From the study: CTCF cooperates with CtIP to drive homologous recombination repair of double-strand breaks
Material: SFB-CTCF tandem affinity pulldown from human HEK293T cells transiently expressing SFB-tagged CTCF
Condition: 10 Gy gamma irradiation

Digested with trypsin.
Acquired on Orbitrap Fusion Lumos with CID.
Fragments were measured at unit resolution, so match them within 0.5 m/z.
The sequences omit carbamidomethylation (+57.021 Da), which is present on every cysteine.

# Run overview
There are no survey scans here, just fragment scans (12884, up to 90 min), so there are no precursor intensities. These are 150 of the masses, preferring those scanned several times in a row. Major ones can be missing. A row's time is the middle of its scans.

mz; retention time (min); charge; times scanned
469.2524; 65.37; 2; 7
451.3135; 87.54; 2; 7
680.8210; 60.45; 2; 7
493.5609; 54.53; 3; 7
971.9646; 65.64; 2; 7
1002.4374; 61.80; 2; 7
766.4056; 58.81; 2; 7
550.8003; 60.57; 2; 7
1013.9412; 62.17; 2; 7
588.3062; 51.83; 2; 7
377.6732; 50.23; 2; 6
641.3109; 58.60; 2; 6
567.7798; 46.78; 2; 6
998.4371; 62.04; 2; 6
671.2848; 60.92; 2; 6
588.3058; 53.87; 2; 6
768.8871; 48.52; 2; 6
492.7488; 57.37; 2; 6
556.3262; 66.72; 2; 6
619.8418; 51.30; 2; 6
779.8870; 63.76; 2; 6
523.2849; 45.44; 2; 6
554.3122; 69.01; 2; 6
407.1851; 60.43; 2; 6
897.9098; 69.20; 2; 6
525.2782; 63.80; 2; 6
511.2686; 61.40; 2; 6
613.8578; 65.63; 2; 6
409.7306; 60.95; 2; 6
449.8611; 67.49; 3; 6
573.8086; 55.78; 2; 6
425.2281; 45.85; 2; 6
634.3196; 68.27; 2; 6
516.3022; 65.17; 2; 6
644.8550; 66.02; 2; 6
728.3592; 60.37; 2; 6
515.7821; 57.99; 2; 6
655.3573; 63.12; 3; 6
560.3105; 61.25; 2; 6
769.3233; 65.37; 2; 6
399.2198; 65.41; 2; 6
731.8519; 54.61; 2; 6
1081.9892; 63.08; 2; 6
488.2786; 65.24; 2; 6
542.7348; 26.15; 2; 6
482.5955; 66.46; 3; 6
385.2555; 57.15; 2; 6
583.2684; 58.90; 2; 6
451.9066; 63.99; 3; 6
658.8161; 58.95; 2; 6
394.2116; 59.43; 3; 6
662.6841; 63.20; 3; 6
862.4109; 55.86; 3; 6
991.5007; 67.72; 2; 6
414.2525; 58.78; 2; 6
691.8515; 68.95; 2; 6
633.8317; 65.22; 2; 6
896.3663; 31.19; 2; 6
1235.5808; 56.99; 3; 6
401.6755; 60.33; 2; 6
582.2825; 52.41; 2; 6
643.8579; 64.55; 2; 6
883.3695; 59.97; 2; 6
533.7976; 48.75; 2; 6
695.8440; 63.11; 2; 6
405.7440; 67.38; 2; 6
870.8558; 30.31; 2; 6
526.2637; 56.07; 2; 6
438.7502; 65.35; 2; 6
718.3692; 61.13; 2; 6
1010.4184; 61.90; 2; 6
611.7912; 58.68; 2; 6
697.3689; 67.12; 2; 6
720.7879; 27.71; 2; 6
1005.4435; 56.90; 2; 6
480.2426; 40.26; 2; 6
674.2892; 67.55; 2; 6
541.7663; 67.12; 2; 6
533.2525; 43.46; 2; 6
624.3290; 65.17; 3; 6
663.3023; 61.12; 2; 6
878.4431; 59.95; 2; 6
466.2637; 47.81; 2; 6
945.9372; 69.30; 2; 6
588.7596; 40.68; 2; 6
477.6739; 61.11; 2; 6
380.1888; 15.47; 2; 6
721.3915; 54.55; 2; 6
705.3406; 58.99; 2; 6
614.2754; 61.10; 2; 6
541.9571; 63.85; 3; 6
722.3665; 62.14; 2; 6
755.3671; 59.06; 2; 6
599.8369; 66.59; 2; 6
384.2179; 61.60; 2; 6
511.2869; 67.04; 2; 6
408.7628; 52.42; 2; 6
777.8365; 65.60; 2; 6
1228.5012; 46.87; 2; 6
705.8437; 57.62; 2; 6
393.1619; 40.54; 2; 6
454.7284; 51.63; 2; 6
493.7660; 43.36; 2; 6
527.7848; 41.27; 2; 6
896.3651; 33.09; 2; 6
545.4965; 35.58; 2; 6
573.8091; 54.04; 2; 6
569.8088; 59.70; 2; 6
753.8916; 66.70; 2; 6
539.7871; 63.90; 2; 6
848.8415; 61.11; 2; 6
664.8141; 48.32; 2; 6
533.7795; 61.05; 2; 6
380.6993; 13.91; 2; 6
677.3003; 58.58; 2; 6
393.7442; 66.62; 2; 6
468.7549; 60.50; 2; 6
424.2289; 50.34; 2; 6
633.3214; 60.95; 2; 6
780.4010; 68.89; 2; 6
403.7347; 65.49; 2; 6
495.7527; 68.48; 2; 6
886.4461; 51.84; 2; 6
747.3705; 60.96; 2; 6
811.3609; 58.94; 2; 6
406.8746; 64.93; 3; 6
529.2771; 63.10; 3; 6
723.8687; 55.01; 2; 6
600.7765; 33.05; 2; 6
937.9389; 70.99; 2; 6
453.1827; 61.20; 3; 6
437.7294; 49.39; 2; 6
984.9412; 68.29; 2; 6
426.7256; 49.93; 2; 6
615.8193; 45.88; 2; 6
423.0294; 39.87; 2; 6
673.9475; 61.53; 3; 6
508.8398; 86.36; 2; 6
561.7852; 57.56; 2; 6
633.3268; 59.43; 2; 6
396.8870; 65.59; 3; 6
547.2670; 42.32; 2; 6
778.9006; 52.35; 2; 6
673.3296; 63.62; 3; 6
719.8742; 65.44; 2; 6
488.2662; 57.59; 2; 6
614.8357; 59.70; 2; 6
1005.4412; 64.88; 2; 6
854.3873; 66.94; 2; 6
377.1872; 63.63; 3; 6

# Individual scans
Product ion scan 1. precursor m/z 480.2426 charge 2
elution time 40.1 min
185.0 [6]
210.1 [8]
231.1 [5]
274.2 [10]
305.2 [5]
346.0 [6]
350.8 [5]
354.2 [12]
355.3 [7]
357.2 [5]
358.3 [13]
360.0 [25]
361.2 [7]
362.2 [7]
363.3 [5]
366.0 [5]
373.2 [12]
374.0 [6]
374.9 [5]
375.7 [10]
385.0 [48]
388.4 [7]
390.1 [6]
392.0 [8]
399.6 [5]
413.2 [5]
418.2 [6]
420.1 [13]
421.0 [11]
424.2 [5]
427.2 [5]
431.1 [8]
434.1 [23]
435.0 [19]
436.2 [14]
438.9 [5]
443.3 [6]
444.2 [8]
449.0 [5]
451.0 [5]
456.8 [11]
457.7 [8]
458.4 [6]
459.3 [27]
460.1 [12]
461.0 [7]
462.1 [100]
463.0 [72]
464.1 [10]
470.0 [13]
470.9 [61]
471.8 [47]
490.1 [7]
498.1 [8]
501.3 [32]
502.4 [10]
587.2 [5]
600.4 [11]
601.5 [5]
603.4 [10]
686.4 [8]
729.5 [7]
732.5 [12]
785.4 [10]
What it could be:
  DDEVQVVR - high, 99%
What each peak is: b2 at 231.1 | y2 at 274.2 | b3 at 360.0 | b3 iso1 at 361.2 | y3 at 373.2 | b4 at 459.3 | precursor-H2O++ at 470.9 | y4 at 501.3 | y4 iso1 at 502.4 | b5 at 587.2 | y5 at 600.4 | y5 iso1 at 601.5 | b6 at 686.4 | y6 at 729.5 | b7 at 785.4

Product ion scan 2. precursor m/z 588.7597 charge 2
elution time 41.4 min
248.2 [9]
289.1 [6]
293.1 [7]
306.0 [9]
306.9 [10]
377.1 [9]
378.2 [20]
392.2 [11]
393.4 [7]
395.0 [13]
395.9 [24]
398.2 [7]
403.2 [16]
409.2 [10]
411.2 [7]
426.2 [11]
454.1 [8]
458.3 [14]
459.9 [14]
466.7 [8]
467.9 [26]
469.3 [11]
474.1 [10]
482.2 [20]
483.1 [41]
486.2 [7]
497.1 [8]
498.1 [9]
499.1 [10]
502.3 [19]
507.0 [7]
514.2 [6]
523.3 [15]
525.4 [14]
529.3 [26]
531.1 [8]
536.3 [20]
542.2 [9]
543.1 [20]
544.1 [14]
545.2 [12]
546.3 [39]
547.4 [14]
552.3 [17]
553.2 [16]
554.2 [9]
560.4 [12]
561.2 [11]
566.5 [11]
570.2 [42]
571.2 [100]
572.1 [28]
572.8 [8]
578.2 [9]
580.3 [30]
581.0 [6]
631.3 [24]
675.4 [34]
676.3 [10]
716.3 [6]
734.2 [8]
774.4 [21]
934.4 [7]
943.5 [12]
What it could be:
  LECVEPNCR - fairly high, 95%
What each peak is: b3 at 403.2 | y7++ at 467.9 | b4 at 502.3 | y4-NH3 at 529.3 | y4 at 546.3 | y4 iso1 at 547.4 | b5 at 631.3 | y5 at 675.4 | y5 iso1 at 676.3 | y6 at 774.4 | y7 at 934.4

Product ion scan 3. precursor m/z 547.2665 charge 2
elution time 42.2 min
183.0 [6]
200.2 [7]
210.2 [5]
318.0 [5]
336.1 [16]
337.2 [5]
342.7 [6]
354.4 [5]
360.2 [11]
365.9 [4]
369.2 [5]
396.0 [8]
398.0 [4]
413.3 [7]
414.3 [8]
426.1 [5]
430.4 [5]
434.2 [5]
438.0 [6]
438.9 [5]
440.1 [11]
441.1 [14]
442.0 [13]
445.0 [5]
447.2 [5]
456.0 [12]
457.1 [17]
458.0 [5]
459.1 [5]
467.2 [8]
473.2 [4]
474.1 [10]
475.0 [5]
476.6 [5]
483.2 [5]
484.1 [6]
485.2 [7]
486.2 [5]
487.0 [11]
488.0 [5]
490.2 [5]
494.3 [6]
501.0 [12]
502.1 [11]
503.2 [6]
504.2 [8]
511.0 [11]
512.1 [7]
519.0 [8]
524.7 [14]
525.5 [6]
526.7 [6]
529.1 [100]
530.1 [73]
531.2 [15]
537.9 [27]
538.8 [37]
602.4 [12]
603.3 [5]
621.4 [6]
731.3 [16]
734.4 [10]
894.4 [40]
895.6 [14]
What it could be:
  AQYEEIANR - high, 99%
What each peak is: b2-NH3 at 183.0 | b2 at 200.2 | y3 at 360.2 | y4 at 473.2 | b4-H2O at 474.1 | y5 at 602.4 | y6 at 731.3 | b6 at 734.4 | y7 at 894.4 | y7 iso1 at 895.6

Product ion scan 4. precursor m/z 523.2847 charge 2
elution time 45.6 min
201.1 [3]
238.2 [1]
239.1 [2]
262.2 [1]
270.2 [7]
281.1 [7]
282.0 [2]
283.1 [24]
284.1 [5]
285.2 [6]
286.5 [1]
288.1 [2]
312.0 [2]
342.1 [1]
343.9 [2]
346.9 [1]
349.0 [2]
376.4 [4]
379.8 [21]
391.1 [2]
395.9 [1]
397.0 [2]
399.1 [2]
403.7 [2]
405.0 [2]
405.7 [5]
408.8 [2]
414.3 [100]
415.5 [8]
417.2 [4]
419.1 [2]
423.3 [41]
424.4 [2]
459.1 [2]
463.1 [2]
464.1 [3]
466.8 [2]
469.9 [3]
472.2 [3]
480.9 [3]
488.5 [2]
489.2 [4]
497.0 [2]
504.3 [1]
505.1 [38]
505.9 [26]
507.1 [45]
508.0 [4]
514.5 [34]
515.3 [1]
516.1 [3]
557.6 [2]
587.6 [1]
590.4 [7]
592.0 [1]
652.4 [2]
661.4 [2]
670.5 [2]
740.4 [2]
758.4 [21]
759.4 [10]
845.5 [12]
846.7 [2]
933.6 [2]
What it could be:
  LSSPATLNSR - high, 99%
What each peak is: b2 at 201.1 | b3-H2O at 270.2 | b3 at 288.1 | y3 at 376.4 | y7++ at 379.8 | y8-H2O++ at 414.3 | y8++ at 423.3 | y9++ at 466.8 | y4-NH3 at 472.2 | y4 at 489.2 | precursor-H2O++ at 514.5 | y5 at 590.4 | y7 at 758.4 | y7 iso1 at 759.4 | y8 at 845.5 | y8 iso1 at 846.7

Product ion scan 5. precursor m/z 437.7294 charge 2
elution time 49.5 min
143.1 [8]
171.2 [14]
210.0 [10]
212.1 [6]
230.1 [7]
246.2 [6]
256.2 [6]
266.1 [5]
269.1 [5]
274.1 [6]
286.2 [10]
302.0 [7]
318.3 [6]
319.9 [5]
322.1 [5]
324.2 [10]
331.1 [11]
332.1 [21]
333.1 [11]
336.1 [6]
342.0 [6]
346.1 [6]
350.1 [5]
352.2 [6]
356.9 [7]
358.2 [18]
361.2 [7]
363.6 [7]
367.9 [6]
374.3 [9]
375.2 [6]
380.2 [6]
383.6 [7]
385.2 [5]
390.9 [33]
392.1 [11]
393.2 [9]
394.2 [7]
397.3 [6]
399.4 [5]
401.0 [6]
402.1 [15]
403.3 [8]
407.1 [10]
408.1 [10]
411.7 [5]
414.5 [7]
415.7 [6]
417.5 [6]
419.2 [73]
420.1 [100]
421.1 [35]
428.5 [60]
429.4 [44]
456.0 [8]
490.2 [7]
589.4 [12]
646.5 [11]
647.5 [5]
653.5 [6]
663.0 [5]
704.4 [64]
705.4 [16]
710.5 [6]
What it could be:
  GLDVEDVK - fairly high, 95%
What each peak is: a2 at 143.1 | b2 at 171.2 | y2 at 246.2 | b3 at 286.2 | y3 at 361.2 | b4 at 385.2 | precursor-H2O++ at 428.5 | y4 at 490.2 | y5 at 589.4 | y6 at 704.4 | y6 iso1 at 705.4 | b7-H2O at 710.5

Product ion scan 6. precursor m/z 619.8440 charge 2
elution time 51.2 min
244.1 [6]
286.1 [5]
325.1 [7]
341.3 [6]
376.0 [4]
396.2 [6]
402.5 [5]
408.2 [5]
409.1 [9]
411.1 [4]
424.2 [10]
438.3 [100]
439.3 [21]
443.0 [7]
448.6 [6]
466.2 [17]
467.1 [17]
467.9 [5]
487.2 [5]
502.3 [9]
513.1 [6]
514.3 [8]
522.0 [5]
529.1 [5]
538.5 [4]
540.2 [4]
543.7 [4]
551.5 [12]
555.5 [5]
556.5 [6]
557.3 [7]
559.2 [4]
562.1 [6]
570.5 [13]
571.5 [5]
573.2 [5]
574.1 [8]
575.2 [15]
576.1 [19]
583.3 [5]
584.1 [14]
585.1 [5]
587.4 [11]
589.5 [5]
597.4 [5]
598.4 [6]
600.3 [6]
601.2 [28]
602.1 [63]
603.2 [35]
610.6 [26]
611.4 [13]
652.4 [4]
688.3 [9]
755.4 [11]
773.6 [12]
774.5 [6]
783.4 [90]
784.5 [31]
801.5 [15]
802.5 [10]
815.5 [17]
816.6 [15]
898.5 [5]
What it could be:
  [Formyl]-APQVYTIPPPK - medium, 80%
What each peak is: y2 at 244.1 | b3 at 325.1 | y3 at 341.3 | a4 at 396.2 | b4 at 424.2 | y4 at 438.3 | y4 iso1 at 439.3 | y5 at 551.5 | y10++ at 570.5 | b5 at 587.4 | y6 at 652.4 | b6 at 688.3 | b7-H2O at 783.4 | b7-H2O iso1 at 784.5 | b7 at 801.5 | b7 iso1 at 802.5 | y7 at 815.5 | b8 at 898.5

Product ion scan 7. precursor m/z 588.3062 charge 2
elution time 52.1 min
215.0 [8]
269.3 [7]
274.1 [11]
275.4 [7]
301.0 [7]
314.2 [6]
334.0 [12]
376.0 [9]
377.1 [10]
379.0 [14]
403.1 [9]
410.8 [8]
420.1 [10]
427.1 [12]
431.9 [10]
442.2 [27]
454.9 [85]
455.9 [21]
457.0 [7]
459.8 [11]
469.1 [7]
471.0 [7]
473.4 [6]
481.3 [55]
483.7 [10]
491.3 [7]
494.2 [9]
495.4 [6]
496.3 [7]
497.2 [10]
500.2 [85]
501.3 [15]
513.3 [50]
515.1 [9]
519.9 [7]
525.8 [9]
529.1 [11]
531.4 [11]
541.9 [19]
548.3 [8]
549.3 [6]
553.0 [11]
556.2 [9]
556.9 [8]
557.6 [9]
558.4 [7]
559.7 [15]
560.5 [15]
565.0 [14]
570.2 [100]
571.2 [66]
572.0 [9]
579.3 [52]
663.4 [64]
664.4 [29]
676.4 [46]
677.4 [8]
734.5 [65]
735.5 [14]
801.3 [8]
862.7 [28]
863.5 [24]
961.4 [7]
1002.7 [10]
What it could be:
  DVVQAYPEVR - high, 99%
What each peak is: y2 at 274.1 | b3 at 314.2 | y7++ at 431.9 | b4 at 442.2 | y8++ at 481.3 | b5-NH3 at 496.3 | y4 at 500.2 | y4 iso1 at 501.3 | b5 at 513.3 | precursor-H2O++ at 579.3 | y5 at 663.4 | y5 iso1 at 664.4 | b6 at 676.4 | b6 iso1 at 677.4 | y6 at 734.5 | y6 iso1 at 735.5 | y7 at 862.7

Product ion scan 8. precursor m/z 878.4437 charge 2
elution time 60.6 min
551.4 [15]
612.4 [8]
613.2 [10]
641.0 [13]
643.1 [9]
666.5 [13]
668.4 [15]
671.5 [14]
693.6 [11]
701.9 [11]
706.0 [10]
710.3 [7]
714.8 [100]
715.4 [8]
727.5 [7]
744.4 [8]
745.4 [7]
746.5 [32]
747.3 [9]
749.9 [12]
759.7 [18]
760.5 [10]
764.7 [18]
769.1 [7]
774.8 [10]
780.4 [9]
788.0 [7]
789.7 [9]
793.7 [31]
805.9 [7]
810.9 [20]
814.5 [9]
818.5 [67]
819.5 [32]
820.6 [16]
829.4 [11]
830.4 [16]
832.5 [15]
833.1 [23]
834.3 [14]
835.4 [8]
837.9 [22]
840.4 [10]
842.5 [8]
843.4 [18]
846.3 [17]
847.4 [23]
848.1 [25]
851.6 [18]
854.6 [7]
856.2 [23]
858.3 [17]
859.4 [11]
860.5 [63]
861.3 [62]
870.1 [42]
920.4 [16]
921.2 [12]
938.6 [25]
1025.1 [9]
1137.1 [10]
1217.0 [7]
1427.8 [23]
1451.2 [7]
What it could be:
  AVGTPGGGGGGAVPGISAMSR - fairly high, 90%
What each peak is: y5 at 551.4 | y17++ at 714.8 | y19++ at 793.7 | y8 at 818.5 | y8 iso1 at 819.5 | b13-H2O at 920.4 | b13 at 938.6 | y17 at 1427.8

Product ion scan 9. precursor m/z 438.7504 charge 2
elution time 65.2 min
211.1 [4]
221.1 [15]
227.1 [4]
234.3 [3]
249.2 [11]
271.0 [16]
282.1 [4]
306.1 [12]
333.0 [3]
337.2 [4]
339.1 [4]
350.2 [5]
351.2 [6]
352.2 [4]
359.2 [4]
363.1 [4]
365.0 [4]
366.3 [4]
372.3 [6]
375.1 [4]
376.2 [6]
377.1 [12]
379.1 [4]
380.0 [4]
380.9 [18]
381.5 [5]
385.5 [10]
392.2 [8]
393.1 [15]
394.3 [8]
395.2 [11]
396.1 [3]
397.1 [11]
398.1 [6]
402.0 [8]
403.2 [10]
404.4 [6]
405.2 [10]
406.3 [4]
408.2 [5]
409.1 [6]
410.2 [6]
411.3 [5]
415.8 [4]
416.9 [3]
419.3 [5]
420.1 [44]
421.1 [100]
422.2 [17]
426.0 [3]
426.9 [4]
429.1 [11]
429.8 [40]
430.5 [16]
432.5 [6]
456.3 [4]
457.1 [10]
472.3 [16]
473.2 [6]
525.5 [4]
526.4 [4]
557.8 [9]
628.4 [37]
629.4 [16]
What it could be:
  TFGVSPLR - fairly high, 90%
What each peak is: a2 at 221.1 | b2 at 249.2 | b4 at 405.2 | precursor-H2O++ at 429.8 | y4 at 472.3 | y4 iso1 at 473.2 | y6 at 628.4 | y6 iso1 at 629.4

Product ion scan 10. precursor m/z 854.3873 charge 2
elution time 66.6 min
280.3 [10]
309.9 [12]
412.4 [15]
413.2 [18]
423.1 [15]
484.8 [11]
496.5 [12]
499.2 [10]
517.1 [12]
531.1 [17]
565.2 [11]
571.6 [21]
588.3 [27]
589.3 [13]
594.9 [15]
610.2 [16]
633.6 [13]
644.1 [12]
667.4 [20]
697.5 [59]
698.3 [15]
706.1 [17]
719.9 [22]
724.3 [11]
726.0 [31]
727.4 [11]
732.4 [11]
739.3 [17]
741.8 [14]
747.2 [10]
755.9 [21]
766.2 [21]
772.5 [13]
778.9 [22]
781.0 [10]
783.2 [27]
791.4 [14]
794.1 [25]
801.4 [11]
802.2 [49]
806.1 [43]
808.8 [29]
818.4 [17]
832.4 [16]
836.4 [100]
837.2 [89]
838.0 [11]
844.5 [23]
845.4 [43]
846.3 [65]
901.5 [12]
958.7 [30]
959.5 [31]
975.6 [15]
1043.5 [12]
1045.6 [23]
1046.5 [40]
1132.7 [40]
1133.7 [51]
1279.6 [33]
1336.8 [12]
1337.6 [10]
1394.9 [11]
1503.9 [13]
What it could be:
  GSLGGGFSSGGFSGGSFSR - high, 99%
What each peak is: y4 at 496.5 | y6 at 610.2 | y7 at 697.5 | y16++ at 726.0 | b9-H2O at 732.4 | y8 at 844.5 | precursor-H2O++ at 845.4 | y9 at 901.5 | y10 at 958.7 | y11 at 1045.6 | y12 at 1132.7 | y13 at 1279.6 | y14 at 1336.8

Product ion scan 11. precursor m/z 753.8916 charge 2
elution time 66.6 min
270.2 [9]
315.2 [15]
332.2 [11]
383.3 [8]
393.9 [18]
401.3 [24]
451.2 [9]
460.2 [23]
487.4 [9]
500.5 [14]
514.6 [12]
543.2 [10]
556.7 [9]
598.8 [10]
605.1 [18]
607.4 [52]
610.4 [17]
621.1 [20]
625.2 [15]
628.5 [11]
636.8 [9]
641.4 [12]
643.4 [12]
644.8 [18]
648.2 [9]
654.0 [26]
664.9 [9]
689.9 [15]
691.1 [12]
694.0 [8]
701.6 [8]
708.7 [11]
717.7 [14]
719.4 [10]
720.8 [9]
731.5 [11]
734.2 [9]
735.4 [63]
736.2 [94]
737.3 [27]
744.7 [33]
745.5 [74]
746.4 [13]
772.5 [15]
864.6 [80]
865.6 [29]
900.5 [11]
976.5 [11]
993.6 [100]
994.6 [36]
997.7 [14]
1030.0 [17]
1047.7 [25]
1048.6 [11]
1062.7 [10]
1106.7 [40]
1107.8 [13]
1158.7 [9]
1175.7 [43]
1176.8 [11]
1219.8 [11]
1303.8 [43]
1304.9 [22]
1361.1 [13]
What it could be:
  ISSLLEEQFQQGK - high, 99%
What each peak is: b3-H2O at 270.2 | y3-NH3 at 315.2 | y3 at 332.2 | b4-H2O at 383.3 | b4 at 401.3 | y4 at 460.2 | b5 at 514.6 | y5 at 607.4 | y10++ at 610.4 | b6 at 643.4 | y11++ at 654.0 | y6 at 735.4 | precursor-H2O++ at 744.7 | b7 at 772.5 | y7 at 864.6 | y7 iso1 at 865.6 | b8 at 900.5 | y8-NH3 at 976.5 | y8 at 993.6 | y8 iso1 at 994.6 | b9 at 1047.7 | b9 iso1 at 1048.6 | y9 at 1106.7 | y9 iso1 at 1107.8 | b10-NH3 at 1158.7 | b10 at 1175.7 | b10 iso1 at 1176.8 | y10 at 1219.8 | b11 at 1303.8 | b11 iso1 at 1304.9

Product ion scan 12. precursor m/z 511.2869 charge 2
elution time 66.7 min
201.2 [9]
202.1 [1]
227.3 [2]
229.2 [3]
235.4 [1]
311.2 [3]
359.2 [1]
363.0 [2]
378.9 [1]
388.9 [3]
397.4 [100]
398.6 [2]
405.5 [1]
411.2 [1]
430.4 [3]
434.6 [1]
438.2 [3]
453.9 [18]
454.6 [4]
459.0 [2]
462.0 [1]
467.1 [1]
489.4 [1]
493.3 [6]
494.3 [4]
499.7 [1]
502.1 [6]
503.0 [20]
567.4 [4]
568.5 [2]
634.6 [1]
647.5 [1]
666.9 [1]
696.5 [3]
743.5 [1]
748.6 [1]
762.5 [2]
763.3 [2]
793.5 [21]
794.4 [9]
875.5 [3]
What it could be:
  DLPEHAVLK - high, 99%
What each peak is: a2 at 201.2 | b2 at 229.2 | y7++ at 397.4 | y4 at 430.4 | y8++ at 453.9 | y5 at 567.4 | y5 iso1 at 568.5 | y6 at 696.5 | y7 at 793.5 | y7 iso1 at 794.4 | b8 at 875.5

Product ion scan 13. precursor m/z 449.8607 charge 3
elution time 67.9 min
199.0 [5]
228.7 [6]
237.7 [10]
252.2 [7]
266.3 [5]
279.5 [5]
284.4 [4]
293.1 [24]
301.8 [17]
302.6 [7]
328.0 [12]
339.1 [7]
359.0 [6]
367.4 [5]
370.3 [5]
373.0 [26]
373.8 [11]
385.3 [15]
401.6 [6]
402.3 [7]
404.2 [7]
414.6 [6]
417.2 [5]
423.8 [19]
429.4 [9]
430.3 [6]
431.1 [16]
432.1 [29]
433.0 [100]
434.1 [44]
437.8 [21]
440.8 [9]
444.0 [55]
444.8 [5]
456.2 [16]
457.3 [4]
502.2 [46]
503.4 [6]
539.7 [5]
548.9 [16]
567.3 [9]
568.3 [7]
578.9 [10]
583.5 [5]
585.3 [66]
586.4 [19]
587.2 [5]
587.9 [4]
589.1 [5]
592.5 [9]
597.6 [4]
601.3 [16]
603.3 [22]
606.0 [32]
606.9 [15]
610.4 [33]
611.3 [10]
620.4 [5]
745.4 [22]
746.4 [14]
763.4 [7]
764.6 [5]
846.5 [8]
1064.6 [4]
What it could be:
  HNSYTCEATHK - high, 99%
What each peak is: y4++ at 228.7 | b2 at 252.2 | y2-H2O at 266.3 | y5++ or b5-H2O++ at 293.1 | b3 at 339.1 | y6++ or b6-H2O++ at 373.0 | y3 at 385.3 | y7++ at 423.8 | b7-H2O++ at 437.8 | precursor-H2O+++ at 444.0 | y4 at 456.2 | y4 iso1 at 457.3 | b4 at 502.2 | b4 iso1 at 503.4 | y9++ at 548.9 | y5-H2O at 567.3 | y5 at 585.3 | y5 iso1 at 586.4 | b10-H2O++ at 592.5 | b10++ at 601.3 | b5 at 603.3 | y10++ at 606.0 | y6 at 745.4 | y6 iso1 at 746.4 | b6 at 763.4 | y7 at 846.5

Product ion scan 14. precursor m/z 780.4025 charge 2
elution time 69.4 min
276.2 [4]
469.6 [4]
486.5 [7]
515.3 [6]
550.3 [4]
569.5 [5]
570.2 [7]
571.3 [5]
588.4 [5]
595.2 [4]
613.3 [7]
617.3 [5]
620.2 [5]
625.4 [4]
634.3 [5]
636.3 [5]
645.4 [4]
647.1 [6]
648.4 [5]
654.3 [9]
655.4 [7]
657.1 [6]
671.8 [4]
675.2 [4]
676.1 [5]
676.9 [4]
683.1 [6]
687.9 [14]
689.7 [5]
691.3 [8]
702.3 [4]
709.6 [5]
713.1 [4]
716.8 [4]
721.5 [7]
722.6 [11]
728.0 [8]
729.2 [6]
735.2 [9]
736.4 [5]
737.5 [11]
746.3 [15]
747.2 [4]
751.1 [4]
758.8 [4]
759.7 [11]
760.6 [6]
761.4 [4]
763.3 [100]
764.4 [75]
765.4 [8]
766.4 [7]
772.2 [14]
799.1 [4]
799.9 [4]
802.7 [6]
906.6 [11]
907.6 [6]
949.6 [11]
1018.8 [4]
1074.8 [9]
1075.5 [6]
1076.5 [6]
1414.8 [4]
What it could be:
  CRVNSAAFPAPIEK - high, 98%
What each peak is: y2 at 276.2 | y4 at 486.5 | b5 at 617.3 | y6 at 654.3 | b7 at 759.7 | b7 iso1 at 760.6 | b8 at 906.6 | b8 iso1 at 907.6 | b10 at 1074.8

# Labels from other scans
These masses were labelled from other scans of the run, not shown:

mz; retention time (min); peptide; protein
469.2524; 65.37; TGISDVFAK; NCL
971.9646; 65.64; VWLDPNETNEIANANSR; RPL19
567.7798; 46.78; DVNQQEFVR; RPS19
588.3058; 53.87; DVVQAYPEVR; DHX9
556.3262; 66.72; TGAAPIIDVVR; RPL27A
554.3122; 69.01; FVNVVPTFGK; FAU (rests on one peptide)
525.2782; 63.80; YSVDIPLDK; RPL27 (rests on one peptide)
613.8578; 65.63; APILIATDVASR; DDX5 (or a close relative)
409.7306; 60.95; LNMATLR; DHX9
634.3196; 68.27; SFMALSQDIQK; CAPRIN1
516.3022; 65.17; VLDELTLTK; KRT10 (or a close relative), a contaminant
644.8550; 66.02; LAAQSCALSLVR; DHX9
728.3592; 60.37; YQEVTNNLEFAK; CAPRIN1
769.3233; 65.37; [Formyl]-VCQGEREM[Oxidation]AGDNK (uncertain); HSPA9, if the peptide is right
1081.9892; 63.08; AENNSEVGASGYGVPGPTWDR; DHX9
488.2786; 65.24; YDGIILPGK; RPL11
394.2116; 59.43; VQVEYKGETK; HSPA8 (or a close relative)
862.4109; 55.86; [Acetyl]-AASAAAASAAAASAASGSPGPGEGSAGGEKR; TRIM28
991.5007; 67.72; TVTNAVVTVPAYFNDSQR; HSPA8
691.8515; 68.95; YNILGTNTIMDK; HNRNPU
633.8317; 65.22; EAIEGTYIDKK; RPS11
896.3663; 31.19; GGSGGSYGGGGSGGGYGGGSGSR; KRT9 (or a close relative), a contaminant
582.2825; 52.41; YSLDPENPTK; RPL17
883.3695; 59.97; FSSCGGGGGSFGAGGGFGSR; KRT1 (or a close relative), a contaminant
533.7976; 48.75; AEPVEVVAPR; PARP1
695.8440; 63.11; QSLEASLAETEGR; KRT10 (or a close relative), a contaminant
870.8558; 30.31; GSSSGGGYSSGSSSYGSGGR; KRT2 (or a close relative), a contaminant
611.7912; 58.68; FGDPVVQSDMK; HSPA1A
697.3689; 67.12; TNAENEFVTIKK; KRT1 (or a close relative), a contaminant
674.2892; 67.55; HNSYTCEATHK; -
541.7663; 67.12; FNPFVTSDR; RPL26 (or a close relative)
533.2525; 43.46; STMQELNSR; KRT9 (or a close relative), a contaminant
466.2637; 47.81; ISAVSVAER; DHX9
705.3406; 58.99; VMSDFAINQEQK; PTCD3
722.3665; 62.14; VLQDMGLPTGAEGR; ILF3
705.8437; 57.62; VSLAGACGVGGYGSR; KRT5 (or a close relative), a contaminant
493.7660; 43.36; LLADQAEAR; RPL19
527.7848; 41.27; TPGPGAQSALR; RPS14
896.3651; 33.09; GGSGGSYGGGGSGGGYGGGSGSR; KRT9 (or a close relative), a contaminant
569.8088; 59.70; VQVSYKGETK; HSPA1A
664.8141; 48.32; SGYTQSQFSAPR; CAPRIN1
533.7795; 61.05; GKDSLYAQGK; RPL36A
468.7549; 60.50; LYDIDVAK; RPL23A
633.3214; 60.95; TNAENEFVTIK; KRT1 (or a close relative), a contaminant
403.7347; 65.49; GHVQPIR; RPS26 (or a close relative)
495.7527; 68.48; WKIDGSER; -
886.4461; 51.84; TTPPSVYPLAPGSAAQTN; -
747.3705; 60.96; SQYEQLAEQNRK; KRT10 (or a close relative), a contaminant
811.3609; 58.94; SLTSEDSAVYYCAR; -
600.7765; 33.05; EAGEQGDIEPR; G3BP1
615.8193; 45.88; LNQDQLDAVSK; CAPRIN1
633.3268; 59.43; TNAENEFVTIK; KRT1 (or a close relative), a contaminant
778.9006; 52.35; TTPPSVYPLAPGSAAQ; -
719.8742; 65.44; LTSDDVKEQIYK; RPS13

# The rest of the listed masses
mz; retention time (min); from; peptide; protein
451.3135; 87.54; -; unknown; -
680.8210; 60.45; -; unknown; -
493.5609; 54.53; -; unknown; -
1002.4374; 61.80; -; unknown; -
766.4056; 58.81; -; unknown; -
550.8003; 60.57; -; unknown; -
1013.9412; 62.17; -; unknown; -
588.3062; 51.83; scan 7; DVVQAYPEVR; DHX9
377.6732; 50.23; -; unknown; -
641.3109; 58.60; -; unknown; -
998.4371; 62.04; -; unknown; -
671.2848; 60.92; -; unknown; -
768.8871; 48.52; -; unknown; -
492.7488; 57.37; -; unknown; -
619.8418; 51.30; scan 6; [Formyl]-APQVYTIPPPK (uncertain); -
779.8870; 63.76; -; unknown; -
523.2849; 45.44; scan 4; LSSPATLNSR; Trypsin (P00761) of Sus scrofa, a contaminant
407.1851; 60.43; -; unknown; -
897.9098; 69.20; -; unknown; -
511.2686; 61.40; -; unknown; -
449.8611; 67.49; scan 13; HNSYTCEATHK; -
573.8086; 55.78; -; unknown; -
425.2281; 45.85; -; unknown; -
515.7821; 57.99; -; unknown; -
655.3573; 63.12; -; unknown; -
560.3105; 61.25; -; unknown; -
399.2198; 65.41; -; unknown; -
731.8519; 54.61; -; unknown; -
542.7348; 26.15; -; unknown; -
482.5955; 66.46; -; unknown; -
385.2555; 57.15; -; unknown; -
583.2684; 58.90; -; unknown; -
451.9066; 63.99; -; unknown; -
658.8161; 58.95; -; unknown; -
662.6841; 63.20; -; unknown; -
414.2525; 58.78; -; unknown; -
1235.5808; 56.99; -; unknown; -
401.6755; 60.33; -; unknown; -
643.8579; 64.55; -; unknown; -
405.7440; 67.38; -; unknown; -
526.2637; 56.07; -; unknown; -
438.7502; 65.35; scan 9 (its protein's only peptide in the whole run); TFGVSPLR; KPLCE (rests on one peptide)
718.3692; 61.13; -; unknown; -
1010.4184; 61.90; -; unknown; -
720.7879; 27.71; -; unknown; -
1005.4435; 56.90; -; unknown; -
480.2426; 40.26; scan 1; DDEVQVVR; RPL26 (or a close relative)
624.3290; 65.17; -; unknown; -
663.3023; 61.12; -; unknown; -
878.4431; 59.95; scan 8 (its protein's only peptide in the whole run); AVGTPGGGGGGAVPGISAMSR; PRRC2A (rests on one peptide)
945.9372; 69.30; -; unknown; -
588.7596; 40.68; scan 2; LECVEPNCR; RPL36A (or a close relative)
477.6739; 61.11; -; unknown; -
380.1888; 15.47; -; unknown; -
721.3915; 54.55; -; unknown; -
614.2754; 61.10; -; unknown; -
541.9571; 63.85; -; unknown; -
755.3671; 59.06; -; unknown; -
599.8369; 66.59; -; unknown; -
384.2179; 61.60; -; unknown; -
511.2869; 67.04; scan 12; DLPEHAVLK; HNRNPU
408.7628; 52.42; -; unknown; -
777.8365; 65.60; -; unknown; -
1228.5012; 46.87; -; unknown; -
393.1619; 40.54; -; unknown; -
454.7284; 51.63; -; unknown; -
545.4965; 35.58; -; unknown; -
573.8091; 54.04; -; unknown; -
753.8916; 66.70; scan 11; ISSLLEEQFQQGK; RPS8
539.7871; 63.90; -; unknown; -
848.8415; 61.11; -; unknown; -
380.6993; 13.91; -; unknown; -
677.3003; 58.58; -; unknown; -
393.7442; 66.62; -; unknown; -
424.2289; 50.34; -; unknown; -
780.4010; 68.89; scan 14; CRVNSAAFPAPIEK; -
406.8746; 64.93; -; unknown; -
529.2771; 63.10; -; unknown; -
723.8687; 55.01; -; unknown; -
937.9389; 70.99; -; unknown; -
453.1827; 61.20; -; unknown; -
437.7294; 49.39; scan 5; GLDVEDVK; DDX5 (or a close relative)
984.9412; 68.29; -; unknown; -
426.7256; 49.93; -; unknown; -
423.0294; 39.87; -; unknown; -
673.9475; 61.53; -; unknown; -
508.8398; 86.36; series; likely an ethoxylated polymer, in a series 44.026 Da apart in neutral mass; -
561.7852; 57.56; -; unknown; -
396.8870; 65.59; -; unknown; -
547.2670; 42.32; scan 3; AQYEEIANR; KRT5 (or a close relative), a contaminant
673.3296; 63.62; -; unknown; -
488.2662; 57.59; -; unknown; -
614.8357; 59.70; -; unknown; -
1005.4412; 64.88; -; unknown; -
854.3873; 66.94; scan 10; GSLGGGFSSGGFSGGSFSR; KRT10 (or a close relative), a contaminant
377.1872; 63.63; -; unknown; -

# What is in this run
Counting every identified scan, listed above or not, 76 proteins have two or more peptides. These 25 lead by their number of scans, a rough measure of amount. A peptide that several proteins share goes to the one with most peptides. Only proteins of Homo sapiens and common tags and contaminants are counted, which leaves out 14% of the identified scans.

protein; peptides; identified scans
Keratin, type I cytoskeletal 10 (KRT10, P13645), a common contaminant; 21; 184
Trypsin (P00761, Sus scrofa), a common contaminant; 2; 175
Keratin, type II cytoskeletal 1 (KRT1, P04264), a common contaminant; 20; 155
Transcriptional repressor CTCF (CTCF, P49711); 10; 101
Keratin, type II cytoskeletal 2 epidermal (KRT2, P35908), a common contaminant; 14; 88
Heterogeneous nuclear ribonucleoprotein U (HNRNPU, Q00839); 14; 71
ATP-dependent RNA helicase A (DHX9, Q08211); 13; 69
Heat shock 70 kDa protein 1A (HSPA1A, P0DMV8); 14; 66
Nucleolin (NCL, P19338); 10; 48
Keratin, type I cytoskeletal 9 (KRT9, P35527), a common contaminant; 7; 40
Caprin-1 (CAPRIN1, Q14444); 7; 35
Small ribosomal subunit protein eS8 (RPS8, P62241); 5; 26
Endoplasmic reticulum chaperone BiP (HSPA5, P11021); 5; 25
Heat shock cognate 71 kDa protein (HSPA8, P11142); 7; 24
Large ribosomal subunit protein eL31 (RPL31, P62899); 2; 23
Small ribosomal subunit protein uS11 (RPS14, P62263); 3; 22
Immunoglobulin kappa variable 2D-26 (IGKV2D-26, A0A0A0MRZ7) (or a close relative); 2; 21
Poly [ADP-ribose] polymerase 1 (PARP1, P09874); 5; 20
Keratin, type II cytoskeletal 5 (KRT5, P13647), a common contaminant; 5; 19
Small ribosomal subunit protein eS19 (RPS19, P39019); 3; 19
Small ribosomal subunit protein uS13 (RPS18, P62269); 2; 19
Probable ATP-dependent RNA helicase DDX5 (DDX5, P17844); 7; 18
Small ribosomal subunit protein uS3 (RPS3, P23396); 4; 17
Large ribosomal subunit protein uL5 (RPL11, P62913); 4; 16
Large ribosomal subunit protein eL19 (RPL19, P84098); 2; 16